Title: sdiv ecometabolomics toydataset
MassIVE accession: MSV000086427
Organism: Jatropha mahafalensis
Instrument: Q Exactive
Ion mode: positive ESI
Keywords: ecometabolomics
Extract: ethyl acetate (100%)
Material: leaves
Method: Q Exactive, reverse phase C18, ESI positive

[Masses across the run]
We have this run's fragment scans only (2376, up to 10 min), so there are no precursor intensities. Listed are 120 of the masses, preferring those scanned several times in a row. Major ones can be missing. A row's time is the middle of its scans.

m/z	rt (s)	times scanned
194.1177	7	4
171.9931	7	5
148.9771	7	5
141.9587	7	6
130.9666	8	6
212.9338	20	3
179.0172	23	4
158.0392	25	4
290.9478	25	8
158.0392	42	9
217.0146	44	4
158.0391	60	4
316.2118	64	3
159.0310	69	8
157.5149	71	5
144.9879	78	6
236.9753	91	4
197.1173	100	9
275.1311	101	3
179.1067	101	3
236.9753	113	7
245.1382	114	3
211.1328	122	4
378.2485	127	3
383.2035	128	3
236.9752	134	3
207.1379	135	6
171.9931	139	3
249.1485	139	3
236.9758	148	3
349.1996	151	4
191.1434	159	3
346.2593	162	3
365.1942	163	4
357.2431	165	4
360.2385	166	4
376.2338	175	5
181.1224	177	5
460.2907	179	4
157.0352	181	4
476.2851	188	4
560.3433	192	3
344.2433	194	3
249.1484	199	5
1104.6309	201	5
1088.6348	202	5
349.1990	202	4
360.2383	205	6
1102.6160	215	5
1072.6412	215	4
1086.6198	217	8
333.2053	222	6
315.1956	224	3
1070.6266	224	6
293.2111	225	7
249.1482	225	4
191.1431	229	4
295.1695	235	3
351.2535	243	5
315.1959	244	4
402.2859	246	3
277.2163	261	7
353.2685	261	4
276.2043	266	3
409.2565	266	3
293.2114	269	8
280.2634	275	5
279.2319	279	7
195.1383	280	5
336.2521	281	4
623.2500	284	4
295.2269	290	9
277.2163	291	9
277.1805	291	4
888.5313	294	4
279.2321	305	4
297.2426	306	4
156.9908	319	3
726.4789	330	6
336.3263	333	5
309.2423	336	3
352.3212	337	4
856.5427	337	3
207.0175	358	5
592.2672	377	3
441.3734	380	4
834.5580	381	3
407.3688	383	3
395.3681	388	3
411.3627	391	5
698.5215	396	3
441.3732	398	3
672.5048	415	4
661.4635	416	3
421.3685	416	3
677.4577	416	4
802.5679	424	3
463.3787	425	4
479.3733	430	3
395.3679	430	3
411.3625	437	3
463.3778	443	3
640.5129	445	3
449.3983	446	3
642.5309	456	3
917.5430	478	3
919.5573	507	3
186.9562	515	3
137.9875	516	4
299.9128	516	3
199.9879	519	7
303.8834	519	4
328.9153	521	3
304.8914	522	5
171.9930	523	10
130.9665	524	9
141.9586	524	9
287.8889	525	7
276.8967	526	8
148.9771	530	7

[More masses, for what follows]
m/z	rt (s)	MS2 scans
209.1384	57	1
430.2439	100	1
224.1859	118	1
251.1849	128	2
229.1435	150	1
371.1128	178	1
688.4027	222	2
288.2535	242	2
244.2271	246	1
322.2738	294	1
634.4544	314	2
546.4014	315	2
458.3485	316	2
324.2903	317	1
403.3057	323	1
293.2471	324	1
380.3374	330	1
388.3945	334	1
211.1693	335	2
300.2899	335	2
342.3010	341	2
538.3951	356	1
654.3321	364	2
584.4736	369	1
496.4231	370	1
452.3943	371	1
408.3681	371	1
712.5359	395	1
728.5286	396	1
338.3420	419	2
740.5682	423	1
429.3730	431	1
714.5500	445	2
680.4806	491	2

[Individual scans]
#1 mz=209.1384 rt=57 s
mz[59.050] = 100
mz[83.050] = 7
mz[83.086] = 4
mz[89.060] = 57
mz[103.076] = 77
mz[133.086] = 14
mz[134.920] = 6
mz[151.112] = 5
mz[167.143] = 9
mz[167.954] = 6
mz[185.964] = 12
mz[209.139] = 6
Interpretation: Likely COCCOCCOCCOCCO (C9H20O5, [M+H]+). Confidence 0.82.
Fragment ions: 59.050 = C3H7O+ | 83.050 = C5H7O+ | 83.086 = C6H11+ | 89.060 = C4H9O2+ | 103.076 = C5H11O2+ | 209.139 = C9H21O5+ (precursor)
Possible structures for C9H20O5 [M+H]+ (probability): COCCOCCOCCOCCO: 0.82 | other: 0.18

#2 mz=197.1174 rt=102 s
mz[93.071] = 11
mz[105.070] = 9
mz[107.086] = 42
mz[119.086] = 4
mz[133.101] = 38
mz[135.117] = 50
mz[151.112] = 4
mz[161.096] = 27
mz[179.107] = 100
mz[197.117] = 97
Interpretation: Putatively Loliolide (C11H16O3, [M+H]+): CC1(C)CC(O)CC2(C)OC(=O)C=C12.
Fragment ions: 93.071 = C7H9+ | 105.070 = C8H9+ | 107.086 = C8H11+ | 119.086 = C9H11+ | 135.117 = C10H15+ | 151.112 = C10H15O+ | 161.096 = C11H13O+ | 179.107 = C11H15O2+ | 197.117 = C11H17O3+ (precursor)

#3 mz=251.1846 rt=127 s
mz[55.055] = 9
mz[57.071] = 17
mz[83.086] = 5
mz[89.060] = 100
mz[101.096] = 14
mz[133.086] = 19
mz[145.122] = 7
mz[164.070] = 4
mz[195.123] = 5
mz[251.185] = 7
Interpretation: Neutral formula C12H26O5 ([M+H]+); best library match Tetraethyleneglycol monobutyl ether, SMILES CCCCOCCOCCOCCOCCO. Stereochemistry is not determined.
Fragment ions: 55.055 = C4H7+ | 57.071 = C4H9+ | 83.086 = C6H11+ | 89.060 = C4H9O2+ | 101.096 = C6H13O+ | 145.122 = C8H17O2+ | 195.123 = C8H19O5+ | 251.185 = C12H27O5+ (precursor)

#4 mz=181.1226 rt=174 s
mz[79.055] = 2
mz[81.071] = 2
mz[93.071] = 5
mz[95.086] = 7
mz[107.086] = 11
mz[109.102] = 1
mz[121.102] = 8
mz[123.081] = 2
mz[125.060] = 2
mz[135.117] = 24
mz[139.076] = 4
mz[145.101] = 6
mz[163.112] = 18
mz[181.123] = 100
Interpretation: C11H16O2, seen as [M+H]+. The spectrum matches Dihydroactinidiolide, CC1(C)CCCC2(C)OC(=O)C=C12 (MSI level 2). No standard was run, so an isomer is possible.
Fragment ions: 79.055 = C6H7+ | 81.071 = C6H9+ | 93.071 = C7H9+ | 95.086 = C7H11+ | 107.086 = C8H11+ | 109.102 = C8H13+ | 123.081 = C8H11O+ | 125.060 = C7H9O2+ | 135.117 = C10H15+ | 139.076 = C8H11O2+ | 145.101 = C11H13+ | 163.112 = C11H15O+ | 181.123 = C11H17O2+ (precursor)

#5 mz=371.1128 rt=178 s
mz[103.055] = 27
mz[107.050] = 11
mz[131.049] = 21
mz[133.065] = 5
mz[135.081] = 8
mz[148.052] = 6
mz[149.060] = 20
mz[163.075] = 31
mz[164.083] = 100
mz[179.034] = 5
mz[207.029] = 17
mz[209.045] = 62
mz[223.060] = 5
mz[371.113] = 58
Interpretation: [M+H]+ of C20H18O7; a weak lead is COc1cc(C2Oc3c(OC)cc4ccc(=O)oc4c3OC2C)ccc1O or something close to it. Confidence 0.52. Likely class: Coumarinolignans.
Fragment ions: 103.055 = C8H7+ | 107.050 = C7H7O+ | 131.049 = C9H7O+ | 133.065 = C9H9O+ | 135.081 = C9H11O+ | 149.060 = C9H9O2+ | 163.075 = C10H11O2+ | 164.083 = C10H12O2+• | 179.034 = C9H7O4+ | 207.029 = C10H7O5+ | 209.045 = C10H9O5+ | 223.060 = C11H11O5+ | 371.113 = C20H19O7+ (precursor)
Possible structures for C20H18O7 [M+H]+ (probability): COc1cc(C2Oc3c(OC)cc4ccc(=O)oc4c3OC2C)ccc1O: 0.11 | COc1cc(C2Oc3c(c(OC)cc4ccc(=O)oc34)OC2C)ccc1O: 0.09 | other: 0.80

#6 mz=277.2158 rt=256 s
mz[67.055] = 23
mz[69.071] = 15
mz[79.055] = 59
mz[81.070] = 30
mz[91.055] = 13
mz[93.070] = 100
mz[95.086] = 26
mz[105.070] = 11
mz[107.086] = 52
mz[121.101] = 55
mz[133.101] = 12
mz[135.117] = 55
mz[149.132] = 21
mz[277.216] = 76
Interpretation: C18H30O3, seen as [M+H-H2O]+: FA 18:3;O.
Fragment ions: 67.055 = C5H7+ | 69.071 = C5H9+ | 79.055 = C6H7+ | 81.070 = C6H9+ | 91.055 = C7H7+ | 93.070 = C7H9+ | 95.086 = C7H11+ | 105.070 = C8H9+ | 107.086 = C8H11+ | 135.117 = C10H15+ | 149.132 = C11H17+ | 277.216 = C18H29O2+ (precursor)

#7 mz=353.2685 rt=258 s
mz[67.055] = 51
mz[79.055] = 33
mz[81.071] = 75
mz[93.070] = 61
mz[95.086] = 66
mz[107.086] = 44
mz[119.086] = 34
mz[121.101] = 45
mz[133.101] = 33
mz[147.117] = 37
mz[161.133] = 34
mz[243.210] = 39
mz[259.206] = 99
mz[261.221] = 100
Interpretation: Lipid MG 18:3 (C21H36O4, [M+H]+); chains and positions are not fixed. Confidence 0.92.
Fragment ions: 67.055 = C5H7+ | 79.055 = C6H7+ | 81.071 = C6H9+ | 93.070 = C7H9+ | 95.086 = C7H11+ | 107.086 = C8H11+ | 119.086 = C9H11+ | 147.117 = C11H15+ | 161.133 = C12H17+ | 243.210 = C18H27+ | 259.206 = C18H27O+ | 261.221 = C18H29O+

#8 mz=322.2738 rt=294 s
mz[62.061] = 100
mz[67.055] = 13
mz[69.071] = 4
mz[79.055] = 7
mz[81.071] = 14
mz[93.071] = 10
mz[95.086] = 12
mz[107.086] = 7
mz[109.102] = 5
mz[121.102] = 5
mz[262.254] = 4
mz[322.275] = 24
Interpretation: A weak lead: NAE 18:3, C20H35NO2, [M+H]+. Confidence 0.98.
Fragment ions: 62.061 = C2H8NO+ | 67.055 = C5H7+ | 69.071 = C5H9+ | 79.055 = C6H7+ | 81.071 = C6H9+ | 93.071 = C7H9+ | 95.086 = C7H11+ | 107.086 = C8H11+ | 109.102 = C8H13+ | 262.254 = C18H32N+ | 322.275 = C20H36NO2+ (precursor)

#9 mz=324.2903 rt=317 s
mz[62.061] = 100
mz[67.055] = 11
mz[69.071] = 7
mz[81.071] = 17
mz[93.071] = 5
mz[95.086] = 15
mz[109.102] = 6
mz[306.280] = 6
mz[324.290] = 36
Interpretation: Lipid NAE 18:2 (C20H37NO2, [M+H]+); chains and positions are not fixed. Confidence 0.99.
Fragment ions: 62.061 = C2H8NO+ | 67.055 = C5H7+ | 69.071 = C5H9+ | 81.071 = C6H9+ | 93.071 = C7H9+ | 95.086 = C7H11+ | 109.102 = C8H13+ | 306.280 = C20H36NO+ | 324.290 = C20H38NO2+ (precursor)

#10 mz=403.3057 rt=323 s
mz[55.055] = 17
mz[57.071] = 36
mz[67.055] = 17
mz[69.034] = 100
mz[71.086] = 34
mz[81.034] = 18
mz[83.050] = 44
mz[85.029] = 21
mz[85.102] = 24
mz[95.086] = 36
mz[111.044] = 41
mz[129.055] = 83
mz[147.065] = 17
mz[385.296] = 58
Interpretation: [M+H]+ of C22H42O6; a weak lead is Span 40, CCCCCCCCCCCCCCCC(=O)OCC(O)C1OCC(O)C1O or something close to it. Confidence 0.66. Likely class: Fatty Acyls.
Fragment ions: 55.055 = C4H7+ | 57.071 = C4H9+ | 67.055 = C5H7+ | 69.034 = C4H5O+ | 71.086 = C5H11+ | 81.034 = C5H5O+ | 83.050 = C5H7O+ | 85.029 = C4H5O2+ | 85.102 = C6H13+ | 95.086 = C7H11+ | 111.044 = C6H7O2+ | 129.055 = C6H9O3+ | 147.065 = C6H11O4+ | 385.296 = C22H41O5+

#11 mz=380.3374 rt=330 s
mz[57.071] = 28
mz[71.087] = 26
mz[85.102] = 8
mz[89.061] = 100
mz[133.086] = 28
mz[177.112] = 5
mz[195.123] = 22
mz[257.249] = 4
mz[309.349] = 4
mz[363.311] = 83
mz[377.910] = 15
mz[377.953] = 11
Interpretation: Likely 3,6,9,12-Tetraoxatetracosan-1-ol, CCCCCCCCCCCCOCCOCCOCCOCCO or a close isomer (C20H42O5, [M+NH4]+). Confidence 0.77. Likely class: Organooxygen compounds.
Fragment ions: 57.071 = C4H9+ | 71.087 = C5H11+ | 85.102 = C6H13+ | 195.123 = C8H19O5+ | 363.311 = C20H43O5+

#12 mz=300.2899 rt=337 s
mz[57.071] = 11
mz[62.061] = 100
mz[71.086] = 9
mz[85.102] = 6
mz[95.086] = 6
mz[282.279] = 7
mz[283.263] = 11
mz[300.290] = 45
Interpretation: C18H37NO2, seen as [M+H]+. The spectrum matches Palmitoylethanolamide, CCCCCCCCCCCCCCCC(=O)NCCO (MSI level 2). The spectrum does not place double bonds or branches.
Fragment ions: 57.071 = C4H9+ | 62.061 = C2H8NO+ | 71.086 = C5H11+ | 85.102 = C6H13+ | 95.086 = C7H11+ | 282.279 = C18H36NO+ | 283.263 = C18H35O2+ | 300.290 = C18H38NO2+ (precursor)

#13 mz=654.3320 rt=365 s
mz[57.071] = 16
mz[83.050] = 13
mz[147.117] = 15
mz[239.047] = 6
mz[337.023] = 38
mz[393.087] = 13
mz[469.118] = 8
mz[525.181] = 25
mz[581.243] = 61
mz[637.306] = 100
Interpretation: Tentatively CC(C)(C)c1ccc(OP2(=O)OCC3(CO2)COP(=O)(Oc2ccc(C(C)(C)C)cc2C(C)(C)C)OC3)c(C(C)(C)C)c1 (C33H50O8P2, [M+NH4]+). Confidence 0.66.
Fragment ions: 57.071 = C4H9+ | 83.050 = C5H7O+ | 147.117 = C11H15+ | 239.047 = C11H12O4P+ | 393.087 = C15H23O8P2+ | 469.118 = C21H27O8P2+ | 525.181 = C25H35O8P2+ | 581.243 = C29H43O8P2+ | 637.306 = C33H51O8P2+
Possible structures for C33H50O8P2 [M+NH4]+ (probability): CC(C)(C)c1ccc(OP2(=O)OCC3(CO2)COP(=O)(Oc2ccc(C(C)(C)C)cc2C(C)(C)C)OC3)c(C(C)(C)C)c1: 0.66 | other: 0.34

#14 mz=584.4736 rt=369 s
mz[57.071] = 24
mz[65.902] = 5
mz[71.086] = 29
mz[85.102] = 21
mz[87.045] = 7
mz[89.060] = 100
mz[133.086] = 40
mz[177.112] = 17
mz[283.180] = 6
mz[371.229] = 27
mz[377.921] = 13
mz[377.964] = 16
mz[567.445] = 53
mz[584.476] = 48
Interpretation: [M+NH4]+ of C30H62O9; a weak lead is CCCCCCCCCCCCCCOCCOCCOCCOCCOCCOCCOCCOCCO or something close to it. Confidence 0.70.
Fragment ions: 57.071 = C4H9+ | 71.086 = C5H11+ | 85.102 = C6H13+ | 87.045 = C4H7O2+ | 89.060 = C4H9O2+ | 177.112 = C8H17O4+ | 371.229 = C16H35O9+ | 584.476 = C30H66NO9+ (precursor)

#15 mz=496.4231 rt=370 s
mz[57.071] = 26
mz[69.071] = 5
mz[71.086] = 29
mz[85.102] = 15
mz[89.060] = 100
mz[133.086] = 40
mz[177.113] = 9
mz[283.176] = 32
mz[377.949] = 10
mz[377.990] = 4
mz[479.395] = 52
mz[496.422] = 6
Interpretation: [M+NH4]+ of C26H54O7; a weak lead is 3,6,9,12,15,18-Hexaoxadotriacontan-1-ol, CCCCCCCCCCCCCCOCCOCCOCCOCCOCCOCCO or something close to it. Confidence 0.58.
Fragment ions: 57.071 = C4H9+ | 69.071 = C5H9+ | 71.086 = C5H11+ | 85.102 = C6H13+ | 283.176 = C12H27O7+ | 479.395 = C26H55O7+ | 496.422 = C26H58NO7+ (precursor)

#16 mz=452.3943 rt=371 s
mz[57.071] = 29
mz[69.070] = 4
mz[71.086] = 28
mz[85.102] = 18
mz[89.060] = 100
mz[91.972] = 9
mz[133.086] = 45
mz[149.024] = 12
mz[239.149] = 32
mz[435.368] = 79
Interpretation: [M+NH4]+ of C24H50O6; a weak lead is CCCCCCCCCCCCCCOCCOCCOCCOCCOCCO or something close to it. Confidence 0.53.
Fragment ions: 57.071 = C4H9+ | 69.070 = C5H9+ | 71.086 = C5H11+ | 85.102 = C6H13+ | 239.149 = C10H23O6+ | 435.368 = C24H51O6+

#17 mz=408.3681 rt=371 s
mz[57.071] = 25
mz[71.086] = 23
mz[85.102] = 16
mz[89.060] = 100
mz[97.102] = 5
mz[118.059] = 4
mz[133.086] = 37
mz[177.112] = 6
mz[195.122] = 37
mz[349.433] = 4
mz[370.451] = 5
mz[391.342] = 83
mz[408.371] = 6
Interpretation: [M+NH4]+ of C22H46O5; a weak lead is 2-[2-[2-(2-tetradecoxyethoxy)ethoxy]ethoxy]ethanol, CCCCCCCCCCCCCCOCCOCCOCCOCCO or something close to it. Confidence 0.68.
Fragment ions: 57.071 = C4H9+ | 71.086 = C5H11+ | 85.102 = C6H13+ | 97.102 = C7H13+ | 195.122 = C8H19O5+ | 391.342 = C22H47O5+ | 408.371 = C22H50NO5+ (precursor)

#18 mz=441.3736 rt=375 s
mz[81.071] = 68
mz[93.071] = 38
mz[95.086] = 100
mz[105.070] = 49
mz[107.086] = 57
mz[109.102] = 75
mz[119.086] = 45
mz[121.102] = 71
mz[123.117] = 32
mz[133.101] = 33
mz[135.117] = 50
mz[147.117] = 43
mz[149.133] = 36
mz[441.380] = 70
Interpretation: [M+H-2H2O]+ of Protopanaxatriol (C30H52O4); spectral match. CC(C)=CCCC(C)(O)C1CCC2(C)C1C(O)CC1C3(C)CCC(O)C(C)(C)C3C(O)CC12C.
Fragment ions: 81.071 = C6H9+ | 93.071 = C7H9+ | 95.086 = C7H11+ | 105.070 = C8H9+ | 107.086 = C8H11+ | 109.102 = C8H13+ | 119.086 = C9H11+ | 123.117 = C9H15+ | 135.117 = C10H15+ | 147.117 = C11H15+ | 149.133 = C11H17+

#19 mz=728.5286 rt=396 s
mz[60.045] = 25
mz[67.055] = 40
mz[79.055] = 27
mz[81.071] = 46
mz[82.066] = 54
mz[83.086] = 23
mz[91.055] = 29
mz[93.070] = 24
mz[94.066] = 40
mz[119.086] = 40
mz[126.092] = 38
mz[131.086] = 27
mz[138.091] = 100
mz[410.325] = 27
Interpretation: A weak lead: HexCer 34:3;O4, C40H73NO10, [M+H]+. This scan alone may not settle the call. Confidence 0.52.
Fragment ions: 60.045 = C2H6NO+ | 67.055 = C5H7+ | 79.055 = C6H7+ | 81.071 = C6H9+ | 82.066 = C5H8N+ | 83.086 = C6H11+ | 91.055 = C7H7+ | 93.070 = C7H9+ | 94.066 = C6H8N+ | 119.086 = C9H11+ | 126.092 = C7H12NO+ | 131.086 = C10H11+ | 138.091 = C8H12NO+

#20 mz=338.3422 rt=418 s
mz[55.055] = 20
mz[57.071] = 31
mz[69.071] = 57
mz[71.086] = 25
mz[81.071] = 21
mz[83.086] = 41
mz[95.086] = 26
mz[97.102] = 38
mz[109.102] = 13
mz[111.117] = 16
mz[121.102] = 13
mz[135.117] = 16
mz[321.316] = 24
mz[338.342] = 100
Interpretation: C22H43NO, seen as [M+H]+: FA 22:1 amide.
Fragment ions: 55.055 = C4H7+ | 57.071 = C4H9+ | 69.071 = C5H9+ | 71.086 = C5H11+ | 81.071 = C6H9+ | 83.086 = C6H11+ | 95.086 = C7H11+ | 97.102 = C7H13+ | 109.102 = C8H13+ | 111.117 = C8H15+ | 135.117 = C10H15+ | 321.316 = C22H41O+ | 338.342 = C22H44NO+ (precursor)

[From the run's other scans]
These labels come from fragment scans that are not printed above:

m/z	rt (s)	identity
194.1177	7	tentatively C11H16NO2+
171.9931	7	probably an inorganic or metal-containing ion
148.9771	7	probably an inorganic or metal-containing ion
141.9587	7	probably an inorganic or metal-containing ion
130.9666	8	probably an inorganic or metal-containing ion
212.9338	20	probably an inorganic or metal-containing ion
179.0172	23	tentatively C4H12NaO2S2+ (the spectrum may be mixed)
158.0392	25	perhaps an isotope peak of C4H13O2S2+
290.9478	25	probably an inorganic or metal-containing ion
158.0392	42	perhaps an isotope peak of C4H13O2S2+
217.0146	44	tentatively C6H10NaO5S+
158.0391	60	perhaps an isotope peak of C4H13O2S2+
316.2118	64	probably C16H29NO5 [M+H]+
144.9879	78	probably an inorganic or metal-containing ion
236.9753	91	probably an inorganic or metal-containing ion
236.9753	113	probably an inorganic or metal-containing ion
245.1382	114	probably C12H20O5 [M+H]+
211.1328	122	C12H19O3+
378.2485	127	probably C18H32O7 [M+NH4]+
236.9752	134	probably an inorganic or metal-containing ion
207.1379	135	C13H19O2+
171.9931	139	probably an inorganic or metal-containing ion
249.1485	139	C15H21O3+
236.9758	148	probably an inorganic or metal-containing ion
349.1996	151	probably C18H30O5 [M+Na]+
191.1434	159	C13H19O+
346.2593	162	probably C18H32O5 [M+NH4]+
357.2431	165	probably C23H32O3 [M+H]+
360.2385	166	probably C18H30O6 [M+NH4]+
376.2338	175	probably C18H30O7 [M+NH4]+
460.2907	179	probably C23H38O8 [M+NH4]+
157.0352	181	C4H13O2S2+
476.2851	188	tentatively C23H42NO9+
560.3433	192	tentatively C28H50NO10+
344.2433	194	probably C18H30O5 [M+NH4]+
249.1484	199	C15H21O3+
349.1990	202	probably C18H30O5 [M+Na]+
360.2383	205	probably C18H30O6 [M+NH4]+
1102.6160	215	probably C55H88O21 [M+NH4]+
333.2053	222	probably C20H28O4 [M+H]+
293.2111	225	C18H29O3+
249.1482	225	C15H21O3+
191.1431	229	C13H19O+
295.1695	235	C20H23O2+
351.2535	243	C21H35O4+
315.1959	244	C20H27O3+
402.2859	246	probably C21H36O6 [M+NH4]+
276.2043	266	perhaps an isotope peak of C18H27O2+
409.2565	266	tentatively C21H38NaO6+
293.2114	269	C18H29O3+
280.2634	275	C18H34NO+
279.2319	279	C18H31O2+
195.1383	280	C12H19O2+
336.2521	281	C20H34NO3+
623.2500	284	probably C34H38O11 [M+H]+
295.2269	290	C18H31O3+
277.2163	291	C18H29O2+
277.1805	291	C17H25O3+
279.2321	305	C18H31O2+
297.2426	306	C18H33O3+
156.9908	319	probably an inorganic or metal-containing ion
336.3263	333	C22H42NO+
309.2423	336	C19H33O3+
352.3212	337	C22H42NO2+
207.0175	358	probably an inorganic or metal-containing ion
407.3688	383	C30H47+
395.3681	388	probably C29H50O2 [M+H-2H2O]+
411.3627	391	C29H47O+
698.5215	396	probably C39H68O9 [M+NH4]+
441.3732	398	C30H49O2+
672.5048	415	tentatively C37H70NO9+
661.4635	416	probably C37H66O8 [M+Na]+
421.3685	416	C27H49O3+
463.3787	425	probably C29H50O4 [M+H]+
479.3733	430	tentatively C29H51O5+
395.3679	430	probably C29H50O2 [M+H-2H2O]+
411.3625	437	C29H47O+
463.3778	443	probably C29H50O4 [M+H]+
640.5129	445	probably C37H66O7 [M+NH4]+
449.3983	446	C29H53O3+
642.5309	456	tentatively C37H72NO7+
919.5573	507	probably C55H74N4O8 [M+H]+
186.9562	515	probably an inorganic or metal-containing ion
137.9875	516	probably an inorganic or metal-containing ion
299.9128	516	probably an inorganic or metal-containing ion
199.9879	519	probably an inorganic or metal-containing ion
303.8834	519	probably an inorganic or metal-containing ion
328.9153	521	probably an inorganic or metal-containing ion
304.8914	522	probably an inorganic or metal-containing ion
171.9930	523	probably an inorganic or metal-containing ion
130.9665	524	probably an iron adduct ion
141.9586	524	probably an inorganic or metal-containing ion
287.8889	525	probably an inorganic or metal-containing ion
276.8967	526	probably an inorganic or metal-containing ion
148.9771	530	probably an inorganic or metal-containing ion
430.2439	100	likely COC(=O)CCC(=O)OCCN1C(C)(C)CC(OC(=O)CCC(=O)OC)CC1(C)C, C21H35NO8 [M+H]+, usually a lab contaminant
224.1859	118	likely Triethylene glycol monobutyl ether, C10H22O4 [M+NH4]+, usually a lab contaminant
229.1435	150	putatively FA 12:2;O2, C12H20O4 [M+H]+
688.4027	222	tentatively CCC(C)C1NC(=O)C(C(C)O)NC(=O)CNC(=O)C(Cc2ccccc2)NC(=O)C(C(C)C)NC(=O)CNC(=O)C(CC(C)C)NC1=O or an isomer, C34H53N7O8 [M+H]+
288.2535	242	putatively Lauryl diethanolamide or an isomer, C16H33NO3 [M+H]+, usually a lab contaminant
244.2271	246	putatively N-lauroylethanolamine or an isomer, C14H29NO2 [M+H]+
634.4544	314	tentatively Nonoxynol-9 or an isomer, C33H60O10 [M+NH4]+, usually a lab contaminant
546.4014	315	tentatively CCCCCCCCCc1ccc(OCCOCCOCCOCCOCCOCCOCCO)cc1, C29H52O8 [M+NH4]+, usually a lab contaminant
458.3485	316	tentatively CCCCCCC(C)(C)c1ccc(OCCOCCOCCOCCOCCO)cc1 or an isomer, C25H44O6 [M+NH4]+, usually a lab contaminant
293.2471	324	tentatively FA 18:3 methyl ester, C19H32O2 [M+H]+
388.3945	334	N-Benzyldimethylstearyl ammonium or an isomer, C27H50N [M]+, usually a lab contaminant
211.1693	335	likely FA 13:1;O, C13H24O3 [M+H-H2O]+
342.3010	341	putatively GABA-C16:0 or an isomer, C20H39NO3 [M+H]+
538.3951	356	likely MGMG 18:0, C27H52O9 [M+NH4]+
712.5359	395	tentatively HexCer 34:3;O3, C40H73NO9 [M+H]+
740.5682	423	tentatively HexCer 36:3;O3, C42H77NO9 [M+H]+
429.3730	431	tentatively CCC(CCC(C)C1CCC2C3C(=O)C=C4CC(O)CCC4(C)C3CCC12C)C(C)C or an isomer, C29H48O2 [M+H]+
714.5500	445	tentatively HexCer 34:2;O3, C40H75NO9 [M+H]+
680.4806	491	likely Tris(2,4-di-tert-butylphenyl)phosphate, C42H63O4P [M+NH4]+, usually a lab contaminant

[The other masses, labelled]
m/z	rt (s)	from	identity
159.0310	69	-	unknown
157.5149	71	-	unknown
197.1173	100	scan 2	putatively Loliolide, C11H16O3 [M+H]+
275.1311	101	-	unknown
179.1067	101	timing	probably [M+H-H2O]+ of the molecule that gives 197.1173 (putatively Loliolide)
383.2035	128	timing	probably [M+Na]+ of the molecule that gives 378.2485 (C18H32O7)
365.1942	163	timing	probably [M+Na]+ of the molecule that gives 360.2385 (C18H30O6)
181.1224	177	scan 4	putatively Dihydroactinidiolide, C11H16O2 [M+H]+
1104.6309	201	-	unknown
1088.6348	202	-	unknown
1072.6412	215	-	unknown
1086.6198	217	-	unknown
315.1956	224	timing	probably [M+H-H2O]+ of the molecule that gives 333.2053 (C20H28O4)
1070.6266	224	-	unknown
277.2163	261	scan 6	putatively FA 18:3;O, C18H30O3 [M+H-H2O]+
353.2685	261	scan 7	MG 18:3, C21H36O4 [M+H]+
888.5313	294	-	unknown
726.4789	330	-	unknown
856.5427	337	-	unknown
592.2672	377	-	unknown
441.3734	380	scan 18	putatively Protopanaxatriol, C30H52O4 [M+H-2H2O]+
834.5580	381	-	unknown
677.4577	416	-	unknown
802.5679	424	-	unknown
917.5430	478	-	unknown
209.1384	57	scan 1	likely COCCOCCOCCOCCO, C9H20O5 [M+H]+, usually a lab contaminant
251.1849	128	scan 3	putatively Tetraethyleneglycol monobutyl ether, C12H26O5 [M+H]+, usually a lab contaminant
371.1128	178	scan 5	tentatively COc1cc(C2Oc3c(OC)cc4ccc(=O)oc4c3OC2C)ccc1O or an isomer, C20H18O7 [M+H]+
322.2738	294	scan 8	tentatively NAE 18:3, C20H35NO2 [M+H]+
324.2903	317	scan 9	NAE 18:2, C20H37NO2 [M+H]+
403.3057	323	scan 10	tentatively Span 40 or an isomer, C22H42O6 [M+H]+, usually a lab contaminant
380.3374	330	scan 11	likely 3,6,9,12-Tetraoxatetracosan-1-ol or an isomer, C20H42O5 [M+NH4]+, usually a lab contaminant
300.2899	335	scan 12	putatively Palmitoylethanolamide or an isomer, C18H37NO2 [M+H]+
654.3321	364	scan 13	tentatively CC(C)(C)c1ccc(OP2(=O)OCC3(CO2)COP(=O)(Oc2ccc(C(C)(C)C)cc2C(C)(C)C)OC3)c(C(C)(C)C)c1, C33H50O8P2 [M+NH4]+, usually a lab contaminant
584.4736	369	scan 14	tentatively CCCCCCCCCCCCCCOCCOCCOCCOCCOCCOCCOCCOCCO or an isomer, C30H62O9 [M+NH4]+, usually a lab contaminant
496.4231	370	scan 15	tentatively 3,6,9,12,15,18-Hexaoxadotriacontan-1-ol or an isomer, C26H54O7 [M+NH4]+, usually a lab contaminant
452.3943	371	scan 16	tentatively CCCCCCCCCCCCCCOCCOCCOCCOCCOCCO or an isomer, C24H50O6 [M+NH4]+, usually a lab contaminant
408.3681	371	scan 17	tentatively 2-[2-[2-(2-tetradecoxyethoxy)ethoxy]ethoxy]ethanol or an isomer, C22H46O5 [M+NH4]+, usually a lab contaminant
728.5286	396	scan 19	tentatively HexCer 34:3;O4, C40H73NO10 [M+H]+
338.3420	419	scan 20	putatively FA 22:1 amide, C22H43NO [M+H]+, usually a lab contaminant

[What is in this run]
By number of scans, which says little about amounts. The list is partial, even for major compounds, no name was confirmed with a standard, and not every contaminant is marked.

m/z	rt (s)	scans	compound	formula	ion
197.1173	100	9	putatively Loliolide	C11H16O3	[M+H]+
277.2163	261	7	putatively FA 18:3;O	C18H30O3	[M+H-H2O]+
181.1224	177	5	putatively Dihydroactinidiolide	C11H16O2	[M+H]+
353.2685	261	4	MG 18:3	C21H36O4	[M+H]+
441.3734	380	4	putatively Protopanaxatriol	C30H52O4	[M+H-2H2O]+
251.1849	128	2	putatively Tetraethyleneglycol monobutyl ether, usually a lab contaminant	C12H26O5	[M+H]+
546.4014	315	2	tentatively CCCCCCCCCc1ccc(OCCOCCOCCOCCOCCOCCOCCO)cc1, usually a lab contaminant	C29H52O8	[M+NH4]+
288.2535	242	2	putatively Lauryl diethanolamide or an isomer, usually a lab contaminant	C16H33NO3	[M+H]+
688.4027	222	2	tentatively CCC(C)C1NC(=O)C(C(C)O)NC(=O)CNC(=O)C(Cc2ccccc2)NC(=O)C(C(C)C)NC(=O)CNC(=O)C(CC(C)C)NC1=O or an isomer	C34H53N7O8	[M+H]+
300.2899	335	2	putatively Palmitoylethanolamide or an isomer	C18H37NO2	[M+H]+
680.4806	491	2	likely Tris(2,4-di-tert-butylphenyl)phosphate, usually a lab contaminant	C42H63O4P	[M+NH4]+
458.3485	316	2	tentatively CCCCCCC(C)(C)c1ccc(OCCOCCOCCOCCOCCO)cc1 or an isomer, usually a lab contaminant	C25H44O6	[M+NH4]+
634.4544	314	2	tentatively Nonoxynol-9 or an isomer, usually a lab contaminant	C33H60O10	[M+NH4]+
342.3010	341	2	putatively GABA-C16:0 or an isomer	C20H39NO3	[M+H]+
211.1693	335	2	likely FA 13:1;O	C13H24O3	[M+H-H2O]+
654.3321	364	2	tentatively CC(C)(C)c1ccc(OP2(=O)OCC3(CO2)COP(=O)(Oc2ccc(C(C)(C)C)cc2C(C)(C)C)OC3)c(C(C)(C)C)c1, usually a lab contaminant	C33H50O8P2	[M+NH4]+
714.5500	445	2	tentatively HexCer 34:2;O3	C40H75NO9	[M+H]+
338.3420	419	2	putatively FA 22:1 amide, usually a lab contaminant	C22H43NO	[M+H]+
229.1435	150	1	putatively FA 12:2;O2	C12H20O4	[M+H]+
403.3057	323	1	tentatively Span 40 or an isomer, usually a lab contaminant	C22H42O6	[M+H]+
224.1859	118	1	likely Triethylene glycol monobutyl ether, usually a lab contaminant	C10H22O4	[M+NH4]+
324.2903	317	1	NAE 18:2	C20H37NO2	[M+H]+
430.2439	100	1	likely COC(=O)CCC(=O)OCCN1C(C)(C)CC(OC(=O)CCC(=O)OC)CC1(C)C, usually a lab contaminant	C21H35NO8	[M+H]+
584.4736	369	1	tentatively CCCCCCCCCCCCCCOCCOCCOCCOCCOCCOCCOCCOCCO or an isomer, usually a lab contaminant	C30H62O9	[M+NH4]+
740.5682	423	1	tentatively HexCer 36:3;O3	C42H77NO9	[M+H]+
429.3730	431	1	tentatively CCC(CCC(C)C1CCC2C3C(=O)C=C4CC(O)CCC4(C)C3CCC12C)C(C)C or an isomer	C29H48O2	[M+H]+
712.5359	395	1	tentatively HexCer 34:3;O3	C40H73NO9	[M+H]+
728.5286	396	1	tentatively HexCer 34:3;O4	C40H73NO10	[M+H]+
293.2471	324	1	tentatively FA 18:3 methyl ester	C19H32O2	[M+H]+
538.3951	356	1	likely MGMG 18:0	C27H52O9	[M+NH4]+
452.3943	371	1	tentatively CCCCCCCCCCCCCCOCCOCCOCCOCCOCCO or an isomer, usually a lab contaminant	C24H50O6	[M+NH4]+
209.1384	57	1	likely COCCOCCOCCOCCO, usually a lab contaminant	C9H20O5	[M+H]+
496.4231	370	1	tentatively 3,6,9,12,15,18-Hexaoxadotriacontan-1-ol or an isomer, usually a lab contaminant	C26H54O7	[M+NH4]+
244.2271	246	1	putatively N-lauroylethanolamine or an isomer	C14H29NO2	[M+H]+
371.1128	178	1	tentatively COc1cc(C2Oc3c(OC)cc4ccc(=O)oc4c3OC2C)ccc1O or an isomer	C20H18O7	[M+H]+
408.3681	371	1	tentatively 2-[2-[2-(2-tetradecoxyethoxy)ethoxy]ethoxy]ethanol or an isomer, usually a lab contaminant	C22H46O5	[M+NH4]+
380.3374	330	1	likely 3,6,9,12-Tetraoxatetracosan-1-ol or an isomer, usually a lab contaminant	C20H42O5	[M+NH4]+
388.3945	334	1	N-Benzyldimethylstearyl ammonium or an isomer, usually a lab contaminant	C27H50N	[M]+
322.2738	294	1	tentatively NAE 18:3	C20H35NO2	[M+H]+